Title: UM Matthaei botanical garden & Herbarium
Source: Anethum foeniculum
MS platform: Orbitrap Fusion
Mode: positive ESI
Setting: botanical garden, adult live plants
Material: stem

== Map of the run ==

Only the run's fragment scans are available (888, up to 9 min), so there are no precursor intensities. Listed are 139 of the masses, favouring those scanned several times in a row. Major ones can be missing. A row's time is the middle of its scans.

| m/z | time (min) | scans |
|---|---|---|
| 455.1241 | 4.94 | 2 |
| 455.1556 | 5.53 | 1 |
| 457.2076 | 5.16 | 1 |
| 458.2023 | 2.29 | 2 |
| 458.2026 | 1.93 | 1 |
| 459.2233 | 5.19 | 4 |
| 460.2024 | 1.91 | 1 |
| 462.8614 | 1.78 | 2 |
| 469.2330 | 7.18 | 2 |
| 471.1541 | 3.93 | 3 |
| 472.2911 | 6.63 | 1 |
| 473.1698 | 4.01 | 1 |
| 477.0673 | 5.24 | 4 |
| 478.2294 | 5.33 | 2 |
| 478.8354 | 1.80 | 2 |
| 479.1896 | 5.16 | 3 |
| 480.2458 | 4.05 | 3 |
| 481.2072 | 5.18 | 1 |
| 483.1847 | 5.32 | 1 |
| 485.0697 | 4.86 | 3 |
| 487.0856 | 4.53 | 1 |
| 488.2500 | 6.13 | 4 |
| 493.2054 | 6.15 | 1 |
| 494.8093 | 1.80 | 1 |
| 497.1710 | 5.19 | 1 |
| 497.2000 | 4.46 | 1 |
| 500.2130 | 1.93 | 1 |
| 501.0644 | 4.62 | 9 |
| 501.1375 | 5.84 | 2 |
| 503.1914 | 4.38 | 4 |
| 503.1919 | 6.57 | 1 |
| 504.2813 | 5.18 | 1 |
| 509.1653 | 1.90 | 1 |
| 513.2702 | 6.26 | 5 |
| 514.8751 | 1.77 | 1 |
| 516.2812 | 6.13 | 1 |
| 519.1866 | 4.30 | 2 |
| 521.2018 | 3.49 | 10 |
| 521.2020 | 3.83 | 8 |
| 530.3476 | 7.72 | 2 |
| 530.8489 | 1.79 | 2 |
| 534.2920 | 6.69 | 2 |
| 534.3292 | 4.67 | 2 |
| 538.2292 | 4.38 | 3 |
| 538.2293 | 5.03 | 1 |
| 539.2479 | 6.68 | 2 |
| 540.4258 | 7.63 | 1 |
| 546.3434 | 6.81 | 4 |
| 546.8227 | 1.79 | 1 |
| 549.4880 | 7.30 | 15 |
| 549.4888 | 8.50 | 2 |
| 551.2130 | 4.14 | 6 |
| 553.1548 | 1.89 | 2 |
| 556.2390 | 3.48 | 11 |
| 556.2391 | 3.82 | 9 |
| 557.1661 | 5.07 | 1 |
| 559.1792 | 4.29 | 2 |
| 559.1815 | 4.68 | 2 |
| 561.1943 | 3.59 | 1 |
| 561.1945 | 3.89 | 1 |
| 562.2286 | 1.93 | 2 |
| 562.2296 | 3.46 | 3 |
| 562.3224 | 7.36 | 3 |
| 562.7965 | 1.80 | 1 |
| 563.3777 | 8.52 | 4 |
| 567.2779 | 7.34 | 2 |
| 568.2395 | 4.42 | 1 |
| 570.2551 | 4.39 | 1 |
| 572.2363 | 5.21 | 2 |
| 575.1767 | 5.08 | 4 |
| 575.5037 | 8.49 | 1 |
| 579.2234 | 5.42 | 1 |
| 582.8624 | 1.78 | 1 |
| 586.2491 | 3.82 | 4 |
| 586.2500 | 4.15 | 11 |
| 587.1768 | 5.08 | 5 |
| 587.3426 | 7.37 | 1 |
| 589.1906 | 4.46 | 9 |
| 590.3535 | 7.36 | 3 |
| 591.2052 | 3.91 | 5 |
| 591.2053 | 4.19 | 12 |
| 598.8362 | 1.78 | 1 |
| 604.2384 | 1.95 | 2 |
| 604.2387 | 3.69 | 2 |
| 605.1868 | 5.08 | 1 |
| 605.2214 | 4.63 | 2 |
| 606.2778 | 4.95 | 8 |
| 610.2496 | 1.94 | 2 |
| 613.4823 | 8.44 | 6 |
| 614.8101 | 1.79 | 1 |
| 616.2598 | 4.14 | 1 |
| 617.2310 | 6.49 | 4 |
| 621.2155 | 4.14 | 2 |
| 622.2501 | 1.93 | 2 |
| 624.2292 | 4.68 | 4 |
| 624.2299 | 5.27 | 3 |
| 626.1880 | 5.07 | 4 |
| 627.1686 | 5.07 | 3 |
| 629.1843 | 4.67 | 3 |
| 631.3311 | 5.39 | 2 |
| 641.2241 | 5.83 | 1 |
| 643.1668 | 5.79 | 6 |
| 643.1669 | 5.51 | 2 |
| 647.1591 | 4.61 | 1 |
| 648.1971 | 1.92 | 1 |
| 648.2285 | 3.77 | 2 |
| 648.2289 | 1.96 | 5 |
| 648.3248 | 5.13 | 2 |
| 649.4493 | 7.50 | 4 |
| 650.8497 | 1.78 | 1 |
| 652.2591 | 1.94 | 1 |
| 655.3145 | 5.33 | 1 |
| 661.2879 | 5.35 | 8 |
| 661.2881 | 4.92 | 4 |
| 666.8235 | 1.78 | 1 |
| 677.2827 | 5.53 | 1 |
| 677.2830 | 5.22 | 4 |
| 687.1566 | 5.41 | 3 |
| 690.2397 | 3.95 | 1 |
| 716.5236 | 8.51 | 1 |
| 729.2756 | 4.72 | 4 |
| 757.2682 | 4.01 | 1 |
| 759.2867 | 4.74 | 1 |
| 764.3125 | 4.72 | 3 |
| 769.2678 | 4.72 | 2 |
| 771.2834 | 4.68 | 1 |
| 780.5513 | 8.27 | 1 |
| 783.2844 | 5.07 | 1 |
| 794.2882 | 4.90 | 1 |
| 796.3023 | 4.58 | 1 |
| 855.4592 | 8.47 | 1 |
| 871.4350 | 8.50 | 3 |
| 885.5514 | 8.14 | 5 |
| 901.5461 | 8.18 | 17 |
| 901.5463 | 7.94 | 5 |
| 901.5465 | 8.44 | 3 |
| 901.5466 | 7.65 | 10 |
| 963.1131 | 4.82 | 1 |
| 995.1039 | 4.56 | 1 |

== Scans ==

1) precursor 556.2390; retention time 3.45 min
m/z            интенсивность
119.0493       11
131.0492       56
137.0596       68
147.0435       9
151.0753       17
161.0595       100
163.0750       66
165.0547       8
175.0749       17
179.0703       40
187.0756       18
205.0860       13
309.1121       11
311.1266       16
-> [M+NH4]+ of C26H34O12; a weak lead is COc1cc(C(OC2OC(CO)C(O)C(O)C2O)C(CO)Oc2ccc(C=CCO)cc2OC)ccc1O or something close to it. Estimated probability 0.53.
Peak assignments: 205.0860: C12H13O3+ | 187.0756: C12H11O2+ | 179.0703: C10H11O3+ | 175.0749: C11H11O2+ | 165.0547: C9H9O3+ | 163.0750: C10H11O2+ | 161.0595: C10H9O2+ | 151.0753: C9H11O2+ | 147.0435: C9H7O2+ | 137.0596: C8H9O2+ | 131.0492: C9H7O+ | 119.0493: C8H7O+

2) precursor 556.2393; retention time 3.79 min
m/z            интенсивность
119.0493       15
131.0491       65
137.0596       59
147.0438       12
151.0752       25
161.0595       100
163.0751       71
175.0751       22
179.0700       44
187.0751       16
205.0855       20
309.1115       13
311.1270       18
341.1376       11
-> [M+NH4]+ of C26H34O12; a weak lead is COc1cc(C(OC2OC(CO)C(O)C(O)C2O)C(CO)Oc2ccc(C=CCO)cc2OC)ccc1O or something close to it. Estimated probability 0.53.
Peak assignments: 205.0855: C12H13O3+ | 187.0751: C12H11O2+ | 179.0700: C10H11O3+ | 175.0751: C11H11O2+ | 163.0751: C10H11O2+ | 161.0595: C10H9O2+ | 151.0752: C9H11O2+ | 147.0438: C9H7O2+ | 137.0596: C8H9O2+ | 131.0491: C9H7O+ | 119.0493: C8H7O+

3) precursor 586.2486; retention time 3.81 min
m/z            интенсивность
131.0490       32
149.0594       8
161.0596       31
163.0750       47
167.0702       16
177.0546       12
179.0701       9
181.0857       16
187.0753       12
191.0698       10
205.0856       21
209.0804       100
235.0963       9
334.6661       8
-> [M+NH4]+ of C27H36O13; a weak lead is COc1cc(C=CCO)ccc1OC(CO)C(OC1OC(CO)C(O)C(O)C1O)c1cc(OC)c(O)c(OC)c1 or something close to it. Estimated probability 0.52.
Peak assignments: 235.0963: C13H15O4+ | 209.0804: C11H13O4+ | 205.0856: C12H13O3+ | 191.0698: C11H11O3+ | 187.0753: C12H11O2+ | 181.0857: C10H13O3+ | 179.0701: C10H11O3+ | 177.0546: C10H9O3+ | 167.0702: C9H11O3+ | 163.0750: C10H11O2+ | 161.0596: C10H9O2+ | 149.0594: C9H9O2+ | 131.0490: C9H7O+
Candidates for C27H36O13 [M+NH4]+, with the chance of each: 15% COc1cc(C=CCO)ccc1OC(CO)C(OC1OC(CO)C(O)C(O)C1O)c1cc(OC)c(O)c(OC)c1 | 7% COc1cc(C=CCO)ccc1OC(CO)C(O)c1cc(OC)c(OC2OC(CO)C(O)C(O)C2O)c(OC)c1 | 4% Guaiacylglycerol beta-sinapyl ether 7-O-glucoside, COc1cc(C(OC2OC(CO)C(O)C(O)C2O)C(CO)Oc2c(OC)cc(C=CCO)cc2OC)ccc1O | 3% Citrusin B, COc1cc(C(O)C(CO)Oc2c(OC)cc(C=CCO)cc2OC)ccc1OC1OC(CO)C(O)C(O)C1O | 71% something else

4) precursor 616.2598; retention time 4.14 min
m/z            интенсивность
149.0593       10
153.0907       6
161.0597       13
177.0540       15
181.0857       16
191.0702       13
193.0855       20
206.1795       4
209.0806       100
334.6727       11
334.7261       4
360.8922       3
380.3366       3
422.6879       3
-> [M+NH4]+ of C28H38O14; a weak lead is COc1cc(C=CCO)cc(OC)c1OC(CO)C(O)c1cc(OC)c(OC2OC(CO)C(O)C(O)C2O)c(OC)c1 or something close to it. Estimated probability 0.52.
Peak assignments: 209.0806: C11H13O4+ | 193.0855: C11H13O3+ | 191.0702: C11H11O3+ | 181.0857: C10H13O3+ | 177.0540: C10H9O3+ | 161.0597: C10H9O2+ | 153.0907: C9H13O2+ | 149.0593: C9H9O2+
Candidates for C28H38O14 [M+NH4]+, with the chance of each: 11% COc1cc(C=CCO)cc(OC)c1OC(CO)C(O)c1cc(OC)c(OC2OC(CO)C(O)C(O)C2O)c(OC)c1 | 9% COc1cc(C(O)C(COC2OC(CO)C(O)C(O)C2O)Oc2c(OC)cc(C=CCO)cc2OC)cc(OC)c1O | 4% COc1cc(C(O)C(CO)Oc2c(OC)cc(C=CCOC3OC(CO)C(O)C(O)C3O)cc2OC)cc(OC)c1O | 3% COc1cc(C(O)C(COC2C(O)OC(CO)C(O)C2O)Oc2c(OC)cc(C=CCO)cc2OC)cc(OC)c1O | 73% something else

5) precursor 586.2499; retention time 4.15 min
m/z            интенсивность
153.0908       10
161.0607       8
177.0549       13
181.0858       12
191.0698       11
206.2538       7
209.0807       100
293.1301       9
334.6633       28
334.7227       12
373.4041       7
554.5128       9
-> Likely formula C27H36O13 ([M+NH4]+, ion C27H40NO13+). Estimated probability 0.94.
Peak assignments: 209.0807: C11H13O4+ | 191.0698: C11H11O3+ | 181.0858: C10H13O3+ | 177.0549: C10H9O3+ | 161.0607: C10H9O2+ | 153.0908: C9H13O2+
Candidates for C27H36O13 [M+NH4]+, with the chance of each: 12% Citrusin B, COc1cc(C(O)C(CO)Oc2c(OC)cc(C=CCO)cc2OC)ccc1OC1OC(CO)C(O)C(O)C1O | 6% Guaiacylglycerol beta-sinapyl ether 7-O-glucoside, COc1cc(C(OC2OC(CO)C(O)C(O)C2O)C(CO)Oc2c(OC)cc(C=CCO)cc2OC)ccc1O | 82% something else

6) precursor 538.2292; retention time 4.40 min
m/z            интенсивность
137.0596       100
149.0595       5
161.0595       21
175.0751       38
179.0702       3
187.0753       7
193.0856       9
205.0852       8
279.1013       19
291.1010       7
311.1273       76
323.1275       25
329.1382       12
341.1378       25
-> C26H32O11, [M+NH4]+: Dehydrodiconiferyl alcohol 4-O-beta-D-glucopyranoside or an isomer (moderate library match). COc1cc(C2Oc3c(OC)cc(C=CCO)cc3C2CO)ccc1OC1OC(CO)C(O)C(O)C1O.
Peak assignments: 341.1378: C20H21O5+ | 329.1382: C19H21O5+ | 311.1273: C19H19O4+ | 291.1010: C19H15O3+ | 279.1013: C18H15O3+ | 205.0852: C12H13O3+ | 193.0856: C11H13O3+ | 187.0753: C12H11O2+ | 175.0751: C11H11O2+ | 161.0595: C10H9O2+ | 149.0595: C9H9O2+ | 137.0596: C8H9O2+

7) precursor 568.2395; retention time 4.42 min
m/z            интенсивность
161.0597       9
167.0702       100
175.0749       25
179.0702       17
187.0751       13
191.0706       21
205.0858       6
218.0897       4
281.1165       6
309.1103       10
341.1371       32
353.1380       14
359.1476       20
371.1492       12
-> [M+NH4]+ of C27H34O12; a weak lead is Scorzonoside, COc1cc(C2Oc3c(OC)cc(C=CCO)cc3C2CO)cc(OC)c1OC1OC(CO)C(O)C(O)C1O or something close to it. Estimated probability 0.52. Likely class: 2-arylbenzofuran flavonoids.
Peak assignments: 371.1492: C21H23O6+ | 359.1476: C20H23O6+ | 341.1371: C20H21O5+ | 281.1165: C18H17O3+ | 205.0858: C12H13O3+ | 191.0706: C11H11O3+ | 187.0751: C12H11O2+ | 179.0702: C10H11O3+ | 175.0749: C11H11O2+ | 167.0702: C9H11O3+ | 161.0597: C10H9O2+
Candidates for C27H34O12 [M+NH4]+, with the chance of each: 13% Scorzonoside, COc1cc(C2Oc3c(OC)cc(C=CCO)cc3C2CO)cc(OC)c1OC1OC(CO)C(O)C(O)C1O | 4% COc1cc(C2Oc3c(OC)cc(C=CCO)cc3C2COC2OC(CO)C(O)C(O)C2O)cc(OC)c1O | 83% something else

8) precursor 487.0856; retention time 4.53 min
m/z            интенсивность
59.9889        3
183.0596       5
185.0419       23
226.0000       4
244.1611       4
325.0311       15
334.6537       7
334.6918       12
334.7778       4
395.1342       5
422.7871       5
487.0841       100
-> [M+Na]+ of C21H20O12; a weak lead is Hyperoside, O=c1c(OC2OC(CO)C(O)C(O)C2O)c(-c2ccc(O)c(O)c2)oc2cc(O)cc(O)c12 or something close to it.

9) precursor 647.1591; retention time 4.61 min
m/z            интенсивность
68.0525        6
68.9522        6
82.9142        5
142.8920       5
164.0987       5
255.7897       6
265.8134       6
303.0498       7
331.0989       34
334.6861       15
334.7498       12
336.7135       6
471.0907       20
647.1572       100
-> [M+Na]+ of C28H32O16; a weak lead is isorhamnetin-3-O-rutinoside, COc1cc(-c2oc3cc(O)cc(O)c3c(=O)c2OC2OC(COC3OC(C)C(O)C(O)C3O)C(O)C(O)C2O)ccc1O or something close to it.

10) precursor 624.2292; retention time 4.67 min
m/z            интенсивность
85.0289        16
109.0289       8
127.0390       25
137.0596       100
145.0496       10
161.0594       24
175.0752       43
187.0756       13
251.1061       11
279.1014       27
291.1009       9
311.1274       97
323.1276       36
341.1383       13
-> Likely formula C29H34O14 ([M+NH4]+, ion C29H38NO14+). Estimated probability 0.99.
Peak assignments: 341.1383: C20H21O5+ | 323.1276: C20H19O4+ | 311.1274: C19H19O4+ | 291.1009: C19H15O3+ | 279.1014: C18H15O3+ | 251.1061: C17H15O2+ | 187.0756: C12H11O2+ | 175.0752: C11H11O2+ | 161.0594: C10H9O2+ | 145.0496: C6H9O4+ | 137.0596: C8H9O2+ | 127.0390: C6H7O3+ | 109.0289: C6H5O2+ | 85.0289: C4H5O2+

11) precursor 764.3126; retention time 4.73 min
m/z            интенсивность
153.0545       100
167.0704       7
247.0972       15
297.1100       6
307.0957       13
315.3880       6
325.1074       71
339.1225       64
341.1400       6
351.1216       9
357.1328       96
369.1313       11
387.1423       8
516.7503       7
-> Likely formula C37H46O16 ([M+NH4]+, ion C37H50NO16+). Estimated probability 0.97. Likely class: 2-arylbenzofuran flavonoids.
Peak assignments: 387.1423: C21H23O7+ | 357.1328: C20H21O6+ | 351.1216: C21H19O5+ | 341.1400: C20H21O5+ | 339.1225: C20H19O5+ | 325.1074: C19H17O5+ | 307.0957: C19H15O4+ | 247.0972: C14H15O4+ | 167.0704: C9H11O3+ | 153.0545: C8H9O3+
Candidates for C37H46O16 [M+NH4]+, with the chance of each: 12% COc1cc(C(O)C(CO)Oc2c(OC)cc(C3Oc4c(OC)cc(C=CCO)cc4C3COC3OC(CO)C(O)C(O)C3O)cc2OC)ccc1O | 3% COc1cc(C(O)C(CO)Oc2c(OC)cc(C3Oc4c(OC)cc(C=CCO)cc4C3CO)cc2OC)ccc1OC1OC(CO)C(O)C(O)C1O (in silico) | 85% something else

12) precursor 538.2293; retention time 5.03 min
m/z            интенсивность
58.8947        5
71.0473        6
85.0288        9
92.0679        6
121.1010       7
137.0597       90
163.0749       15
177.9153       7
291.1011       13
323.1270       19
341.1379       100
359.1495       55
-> [M+NH4]+ of C26H32O11; a weak lead is Matairesinoside, COc1cc(CC2COC(=O)C2Cc2ccc(OC3OC(CO)C(O)C(O)C3O)c(OC)c2)ccc1O or something close to it. Estimated probability 0.52.
Peak assignments: 359.1495: C20H23O6+ | 341.1379: C20H21O5+ | 291.1011: C19H15O3+ | 163.0749: C10H11O2+ | 137.0597: C8H9O2+ | 121.1010: C9H13+ | 85.0288: C4H5O2+

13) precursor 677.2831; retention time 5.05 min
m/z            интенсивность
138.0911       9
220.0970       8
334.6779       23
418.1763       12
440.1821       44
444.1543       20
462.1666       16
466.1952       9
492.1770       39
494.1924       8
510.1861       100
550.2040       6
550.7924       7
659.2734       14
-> Likely formula C35H40N4O10 ([M+H]+, ion C35H41N4O10+). Estimated probability 0.85. Likely class: Tetrapyrroles and derivatives. A better scan would help confirm this.
Peak assignments: 659.2734: C35H39N4O9+ (H2O lost) | 510.1861: C26H28N3O8+ | 494.1924: C26H28N3O7+ | 492.1770: C26H26N3O7+ | 462.1666: C25H24N3O6+ | 444.1543: C25H22N3O5+ | 440.1821: C23H26N3O6+ | 418.1763: C24H24N3O4+ | 220.0970: C12H14NO3+ | 138.0911: C8H12NO+

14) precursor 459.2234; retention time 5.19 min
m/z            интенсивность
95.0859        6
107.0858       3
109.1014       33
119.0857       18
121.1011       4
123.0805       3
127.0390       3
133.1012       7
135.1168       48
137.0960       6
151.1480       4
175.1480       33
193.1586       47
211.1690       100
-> [M+H]+ of C22H34O10; a weak lead is CC1=CC(=O)CC(C)(C)C1CCC(C)OC1OC(COC(=O)CC(=O)O)C(O)C(O)C1O or something close to it. Estimated probability 0.70. Likely class: Fatty Acyls.
Peak assignments: 211.1690: C13H23O2+ | 193.1586: C13H21O+ | 175.1480: C13H19+ | 151.1480: C11H19+ | 137.0960: C9H13O+ | 135.1168: C10H15+ | 133.1012: C10H13+ | 119.0857: C9H11+ | 109.1014: C8H13+ | 95.0859: C7H11+

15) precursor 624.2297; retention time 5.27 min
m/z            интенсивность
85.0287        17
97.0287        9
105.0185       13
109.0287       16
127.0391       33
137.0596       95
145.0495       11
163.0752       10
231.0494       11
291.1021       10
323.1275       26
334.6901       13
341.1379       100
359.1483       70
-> Likely formula C29H34O14 ([M+NH4]+, ion C29H38NO14+). Estimated probability 0.99. Likely class: Lignan glycosides.
Peak assignments: 359.1483: C20H23O6+ | 341.1379: C20H21O5+ | 323.1275: C20H19O4+ | 291.1021: C19H15O3+ | 231.0494: C9H11O7+ | 163.0752: C10H11O2+ | 145.0495: C6H9O4+ | 137.0596: C8H9O2+ | 127.0391: C6H7O3+ | 109.0287: C6H5O2+ | 105.0185: C3H5O4+ | 97.0287: C5H5O2+ | 85.0287: C4H5O2+

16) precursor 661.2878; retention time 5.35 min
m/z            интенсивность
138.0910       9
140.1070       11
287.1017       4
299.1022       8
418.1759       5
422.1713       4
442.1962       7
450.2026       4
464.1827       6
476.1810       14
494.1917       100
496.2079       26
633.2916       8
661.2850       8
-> Likely formula C35H40N4O9 ([M+H]+, ion C35H41N4O9+). Estimated probability 0.93. Likely class: Tetrapyrroles and derivatives.
Peak assignments: 661.2850: precursor | 633.2916: C34H41N4O8+ (CO lost) | 496.2079: C26H30N3O7+ | 494.1917: C26H28N3O7+ | 476.1810: C26H26N3O6+ | 464.1827: C25H26N3O6+ | 450.2026: C25H28N3O5+ | 442.1962: C23H28N3O6+ | 422.1713: C23H24N3O5+ | 418.1759: C24H24N3O4+ | 299.1022: C16H15N2O4+ | 287.1017: C15H15N2O4+ | 140.1070: C8H14NO+ | 138.0910: C8H12NO+

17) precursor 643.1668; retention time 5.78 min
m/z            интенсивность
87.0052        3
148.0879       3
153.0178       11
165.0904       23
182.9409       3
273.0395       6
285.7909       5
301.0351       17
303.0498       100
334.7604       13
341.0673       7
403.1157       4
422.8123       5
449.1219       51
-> Likely formula C31H30O15 ([M+H]+, ion C31H31O15+). Estimated probability 0.88.
Peak assignments: 449.1219: C25H21O8+ | 341.0673: C18H13O7+ | 303.0498: C15H11O7+ | 301.0351: C15H9O7+ | 273.0395: C14H9O6+ | 165.0904: C10H13O2+ | 153.0178: C7H5O4+

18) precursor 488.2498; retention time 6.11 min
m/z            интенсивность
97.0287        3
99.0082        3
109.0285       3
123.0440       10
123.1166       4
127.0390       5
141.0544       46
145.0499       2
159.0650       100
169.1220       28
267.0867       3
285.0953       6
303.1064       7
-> C23H38NO10+ fits the precursor's mass; [M+NH4]+ of C23H34O10. Structure not assigned.
Peak assignments: 303.1064: C13H19O8+ | 169.1220: C10H17O2+ | 159.0650: C7H11O4+ | 141.0544: C7H9O3+ | 127.0390: C6H7O3+ | 123.1166: C9H15+ | 123.0440: C7H7O2+

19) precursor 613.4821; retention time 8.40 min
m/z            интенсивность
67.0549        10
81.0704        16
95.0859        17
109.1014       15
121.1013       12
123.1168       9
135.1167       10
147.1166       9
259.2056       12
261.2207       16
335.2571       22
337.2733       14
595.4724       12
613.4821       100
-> Likely formula C39H64O5 ([M+H]+, ion C39H65O5+). Estimated probability 0.98.
Peak assignments: 613.4821: precursor | 595.4724: C39H63O4+ (H2O lost) | 337.2733: C21H37O3+ | 335.2571: C21H35O3+ | 261.2207: C18H29O+ | 259.2056: C18H27O+ | 147.1166: C11H15+ | 135.1167: C10H15+ | 123.1168: C9H15+ | 121.1013: C9H13+ | 109.1014: C8H13+ | 95.0859: C7H11+ | 81.0704: C6H9+ | 67.0549: C5H7+

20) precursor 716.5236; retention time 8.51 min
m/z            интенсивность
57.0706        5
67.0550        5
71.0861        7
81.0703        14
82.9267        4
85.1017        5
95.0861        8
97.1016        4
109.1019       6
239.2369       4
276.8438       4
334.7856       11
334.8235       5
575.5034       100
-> Level 3: PE 34:2 | C39H74NO8P | [M+H]+. Only the total of carbons and double bonds is known.
Peak assignments: 575.5034: C37H67O4+ | 239.2369: C16H31O+ | 109.1019: C8H13+ | 95.0861: C7H11+ | 85.1017: C6H13+ | 81.0703: C6H9+ | 71.0861: C5H11+ | 67.0550: C5H7+ | 57.0706: C4H9+

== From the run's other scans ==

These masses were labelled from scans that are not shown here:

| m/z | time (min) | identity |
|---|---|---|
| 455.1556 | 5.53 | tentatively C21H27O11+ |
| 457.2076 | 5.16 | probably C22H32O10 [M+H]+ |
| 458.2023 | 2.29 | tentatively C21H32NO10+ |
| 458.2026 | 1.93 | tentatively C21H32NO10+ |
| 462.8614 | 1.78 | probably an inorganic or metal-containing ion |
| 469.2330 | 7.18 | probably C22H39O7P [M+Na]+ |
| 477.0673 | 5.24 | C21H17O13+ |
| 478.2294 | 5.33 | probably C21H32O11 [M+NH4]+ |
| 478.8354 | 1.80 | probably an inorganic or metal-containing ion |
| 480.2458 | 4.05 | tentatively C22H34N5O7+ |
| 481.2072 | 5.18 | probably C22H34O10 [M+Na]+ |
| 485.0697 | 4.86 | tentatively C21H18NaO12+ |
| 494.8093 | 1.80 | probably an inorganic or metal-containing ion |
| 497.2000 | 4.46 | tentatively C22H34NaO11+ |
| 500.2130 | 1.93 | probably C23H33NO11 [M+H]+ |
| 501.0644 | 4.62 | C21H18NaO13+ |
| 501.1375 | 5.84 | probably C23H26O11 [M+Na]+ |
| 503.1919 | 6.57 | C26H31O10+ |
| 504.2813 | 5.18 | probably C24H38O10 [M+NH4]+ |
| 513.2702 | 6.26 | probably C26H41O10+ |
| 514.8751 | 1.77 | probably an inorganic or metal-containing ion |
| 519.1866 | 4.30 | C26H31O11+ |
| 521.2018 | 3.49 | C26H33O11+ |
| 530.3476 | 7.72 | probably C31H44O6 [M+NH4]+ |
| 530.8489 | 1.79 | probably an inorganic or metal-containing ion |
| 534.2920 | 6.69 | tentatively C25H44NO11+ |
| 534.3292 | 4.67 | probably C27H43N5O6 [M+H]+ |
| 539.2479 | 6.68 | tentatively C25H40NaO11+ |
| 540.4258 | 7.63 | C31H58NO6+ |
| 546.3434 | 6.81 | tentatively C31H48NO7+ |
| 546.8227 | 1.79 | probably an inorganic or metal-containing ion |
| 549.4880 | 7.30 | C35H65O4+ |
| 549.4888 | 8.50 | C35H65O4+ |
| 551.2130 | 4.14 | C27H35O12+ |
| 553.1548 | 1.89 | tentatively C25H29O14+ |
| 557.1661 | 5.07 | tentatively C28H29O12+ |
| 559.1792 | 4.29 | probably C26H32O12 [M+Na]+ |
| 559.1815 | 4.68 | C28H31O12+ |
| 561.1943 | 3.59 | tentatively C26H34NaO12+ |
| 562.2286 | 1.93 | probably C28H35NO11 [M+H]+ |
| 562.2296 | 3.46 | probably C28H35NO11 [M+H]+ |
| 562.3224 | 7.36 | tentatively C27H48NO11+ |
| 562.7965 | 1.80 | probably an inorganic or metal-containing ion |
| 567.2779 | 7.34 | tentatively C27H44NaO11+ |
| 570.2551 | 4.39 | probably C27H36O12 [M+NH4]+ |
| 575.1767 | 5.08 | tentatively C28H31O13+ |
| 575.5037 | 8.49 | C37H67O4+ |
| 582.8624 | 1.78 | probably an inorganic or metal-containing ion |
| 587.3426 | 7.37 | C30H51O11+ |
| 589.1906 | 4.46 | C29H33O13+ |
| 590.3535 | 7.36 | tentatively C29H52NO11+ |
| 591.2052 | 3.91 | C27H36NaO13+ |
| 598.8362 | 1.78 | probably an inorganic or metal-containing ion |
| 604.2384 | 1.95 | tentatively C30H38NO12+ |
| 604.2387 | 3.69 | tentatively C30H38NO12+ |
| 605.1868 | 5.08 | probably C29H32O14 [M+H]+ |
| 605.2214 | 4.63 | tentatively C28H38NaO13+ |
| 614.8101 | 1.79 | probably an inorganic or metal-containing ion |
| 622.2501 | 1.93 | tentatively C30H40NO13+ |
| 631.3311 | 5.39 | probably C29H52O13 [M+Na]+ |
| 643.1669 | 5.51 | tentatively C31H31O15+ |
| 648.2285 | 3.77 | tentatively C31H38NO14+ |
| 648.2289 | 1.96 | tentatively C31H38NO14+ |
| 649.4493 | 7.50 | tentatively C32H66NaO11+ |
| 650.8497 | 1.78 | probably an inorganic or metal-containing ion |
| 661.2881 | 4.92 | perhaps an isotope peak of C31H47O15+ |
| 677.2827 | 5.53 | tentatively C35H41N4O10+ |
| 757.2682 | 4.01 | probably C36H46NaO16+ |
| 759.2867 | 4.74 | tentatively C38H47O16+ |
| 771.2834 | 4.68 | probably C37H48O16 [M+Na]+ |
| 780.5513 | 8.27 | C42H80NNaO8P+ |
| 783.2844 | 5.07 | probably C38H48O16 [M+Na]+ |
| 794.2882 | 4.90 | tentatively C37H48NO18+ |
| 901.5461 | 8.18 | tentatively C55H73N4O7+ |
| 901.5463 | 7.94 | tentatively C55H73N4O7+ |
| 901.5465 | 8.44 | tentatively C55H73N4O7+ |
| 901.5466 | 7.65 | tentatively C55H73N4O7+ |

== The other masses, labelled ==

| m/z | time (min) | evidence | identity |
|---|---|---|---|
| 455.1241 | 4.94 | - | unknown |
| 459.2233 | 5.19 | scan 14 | tentatively CC1=CC(=O)CC(C)(C)C1CCC(C)OC1OC(COC(=O)CC(=O)O)C(O)C(O)C1O or an isomer, C22H34O10 [M+H]+ |
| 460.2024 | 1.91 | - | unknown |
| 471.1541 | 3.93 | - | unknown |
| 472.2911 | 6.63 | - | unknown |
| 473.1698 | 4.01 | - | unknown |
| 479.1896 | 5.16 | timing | probably [M+Na]+ of the molecule that gives 457.2076 (C22H32O10) |
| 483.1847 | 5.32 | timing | probably [M+Na]+ of the molecule that gives 478.2294 (C21H32O11) |
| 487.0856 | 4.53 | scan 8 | tentatively Hyperoside or an isomer, C21H20O12 [M+Na]+ |
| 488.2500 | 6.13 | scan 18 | probably C23H34O10 [M+NH4]+ |
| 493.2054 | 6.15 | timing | probably [M+Na]+ of the molecule that gives 488.2500 (C23H34O10) |
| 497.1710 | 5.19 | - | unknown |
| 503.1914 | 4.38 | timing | probably [M+H-H2O]+ of the molecule that gives 538.2292 (C26H32O11) |
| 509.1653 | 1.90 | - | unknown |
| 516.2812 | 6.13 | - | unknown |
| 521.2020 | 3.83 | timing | probably [M+H-H2O]+ of the molecule that gives 556.2391 (C26H34O12) |
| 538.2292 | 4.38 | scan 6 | tentatively Dehydrodiconiferyl alcohol 4-O-beta-D-glucopyranoside or an isomer, C26H32O11 [M+NH4]+ |
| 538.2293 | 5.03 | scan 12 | tentatively Matairesinoside or an isomer, C26H32O11 [M+NH4]+ |
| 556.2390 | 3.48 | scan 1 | tentatively COc1cc(C(OC2OC(CO)C(O)C(O)C2O)C(CO)Oc2ccc(C=CCO)cc2OC)ccc1O or an isomer, C26H34O12 [M+NH4]+ |
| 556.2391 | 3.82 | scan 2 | tentatively COc1cc(C(OC2OC(CO)C(O)C(O)C2O)C(CO)Oc2ccc(C=CCO)cc2OC)ccc1O or an isomer, C26H34O12 [M+NH4]+ |
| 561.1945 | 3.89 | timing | probably [M+Na]+ of the molecule that gives 556.2391 (C26H34O12) |
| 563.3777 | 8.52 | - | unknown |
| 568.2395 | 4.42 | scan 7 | tentatively Scorzonoside or an isomer, C27H34O12 [M+NH4]+ |
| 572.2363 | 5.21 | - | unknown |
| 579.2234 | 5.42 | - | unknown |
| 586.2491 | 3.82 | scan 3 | tentatively COc1cc(C=CCO)ccc1OC(CO)C(OC1OC(CO)C(O)C(O)C1O)c1cc(OC)c(O)c(OC)c1 or an isomer, C27H36O13 [M+NH4]+ |
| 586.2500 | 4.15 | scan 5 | probably C27H36O13 [M+NH4]+ |
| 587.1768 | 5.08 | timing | probably [M+H-H2O]+ of the molecule that gives 605.1868 (C29H32O14) |
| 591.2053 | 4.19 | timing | probably [M+Na]+ of the molecule that gives 586.2500 (C27H36O13) |
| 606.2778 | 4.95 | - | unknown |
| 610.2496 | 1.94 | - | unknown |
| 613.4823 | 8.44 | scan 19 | probably C39H64O5 [M+H]+ |
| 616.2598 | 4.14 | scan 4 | tentatively COc1cc(C=CCO)cc(OC)c1OC(CO)C(O)c1cc(OC)c(OC2OC(CO)C(O)C(O)C2O)c(OC)c1 or an isomer, C28H38O14 [M+NH4]+ |
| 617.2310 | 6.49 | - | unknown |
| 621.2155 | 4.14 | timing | probably [M+Na]+ of the molecule that gives 616.2598 (C28H38O14) |
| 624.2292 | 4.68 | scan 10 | probably C29H34O14 [M+NH4]+ |
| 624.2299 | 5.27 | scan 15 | probably C29H34O14 [M+NH4]+ |
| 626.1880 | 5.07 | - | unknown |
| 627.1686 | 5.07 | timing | probably [M+Na]+ of the molecule that gives 605.1868 (C29H32O14) |
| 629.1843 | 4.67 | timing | probably [M+Na]+ of the molecule that gives 624.2292 (C29H34O14) |
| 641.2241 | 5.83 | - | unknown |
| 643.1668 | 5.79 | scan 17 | probably C31H30O15 [M+H]+ |
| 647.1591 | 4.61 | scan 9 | tentatively isorhamnetin-3-O-rutinoside or an isomer, C28H32O16 [M+Na]+ |
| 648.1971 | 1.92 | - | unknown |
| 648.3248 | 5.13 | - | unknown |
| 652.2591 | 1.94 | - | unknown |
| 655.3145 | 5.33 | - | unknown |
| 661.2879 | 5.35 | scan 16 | probably C35H40N4O9 [M+H]+ |
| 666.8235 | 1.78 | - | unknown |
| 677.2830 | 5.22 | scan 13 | probably C35H40N4O10 [M+H]+ |
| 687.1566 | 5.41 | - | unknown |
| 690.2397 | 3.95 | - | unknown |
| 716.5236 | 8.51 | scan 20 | PE 34:2, C39H74NO8P [M+H]+ |
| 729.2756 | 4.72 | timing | probably [M+H-H2O]+ of the molecule that gives 764.3125 (C37H46O16) |
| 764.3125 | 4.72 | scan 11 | probably C37H46O16 [M+NH4]+ |
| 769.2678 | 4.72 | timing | probably [M+Na]+ of the molecule that gives 764.3125 (C37H46O16) |
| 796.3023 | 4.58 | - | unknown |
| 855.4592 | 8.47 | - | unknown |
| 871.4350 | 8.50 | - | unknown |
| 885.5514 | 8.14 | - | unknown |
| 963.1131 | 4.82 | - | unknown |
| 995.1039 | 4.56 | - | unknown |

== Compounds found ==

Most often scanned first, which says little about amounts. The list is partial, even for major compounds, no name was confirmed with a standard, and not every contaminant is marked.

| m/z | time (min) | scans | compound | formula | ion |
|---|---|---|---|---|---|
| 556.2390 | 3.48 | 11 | tentatively COc1cc(C(OC2OC(CO)C(O)C(O)C2O)C(CO)Oc2ccc(C=CCO)cc2OC)ccc1O or an isomer | C26H34O12 | [M+NH4]+ |
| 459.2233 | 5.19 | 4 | tentatively CC1=CC(=O)CC(C)(C)C1CCC(C)OC1OC(COC(=O)CC(=O)O)C(O)C(O)C1O or an isomer | C22H34O10 | [M+H]+ |
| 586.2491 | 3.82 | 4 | tentatively COc1cc(C=CCO)ccc1OC(CO)C(OC1OC(CO)C(O)C(O)C1O)c1cc(OC)c(O)c(OC)c1 or an isomer | C27H36O13 | [M+NH4]+ |
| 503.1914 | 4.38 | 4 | tentatively Dehydrodiconiferyl alcohol 4-O-beta-D-glucopyranoside or an isomer | C26H32O11 | probably [M+H-H2O]+ |
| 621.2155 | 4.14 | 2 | tentatively COc1cc(C=CCO)cc(OC)c1OC(CO)C(O)c1cc(OC)c(OC2OC(CO)C(O)C(O)C2O)c(OC)c1 or an isomer | C28H38O14 | probably [M+Na]+ |
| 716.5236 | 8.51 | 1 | PE 34:2 | C39H74NO8P | [M+H]+ |
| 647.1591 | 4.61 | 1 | tentatively isorhamnetin-3-O-rutinoside or an isomer | C28H32O16 | [M+Na]+ |
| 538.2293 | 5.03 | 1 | tentatively Matairesinoside or an isomer | C26H32O11 | [M+NH4]+ |
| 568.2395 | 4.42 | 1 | tentatively Scorzonoside or an isomer | C27H34O12 | [M+NH4]+ |
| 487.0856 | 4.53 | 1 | tentatively Hyperoside or an isomer | C21H20O12 | [M+Na]+ |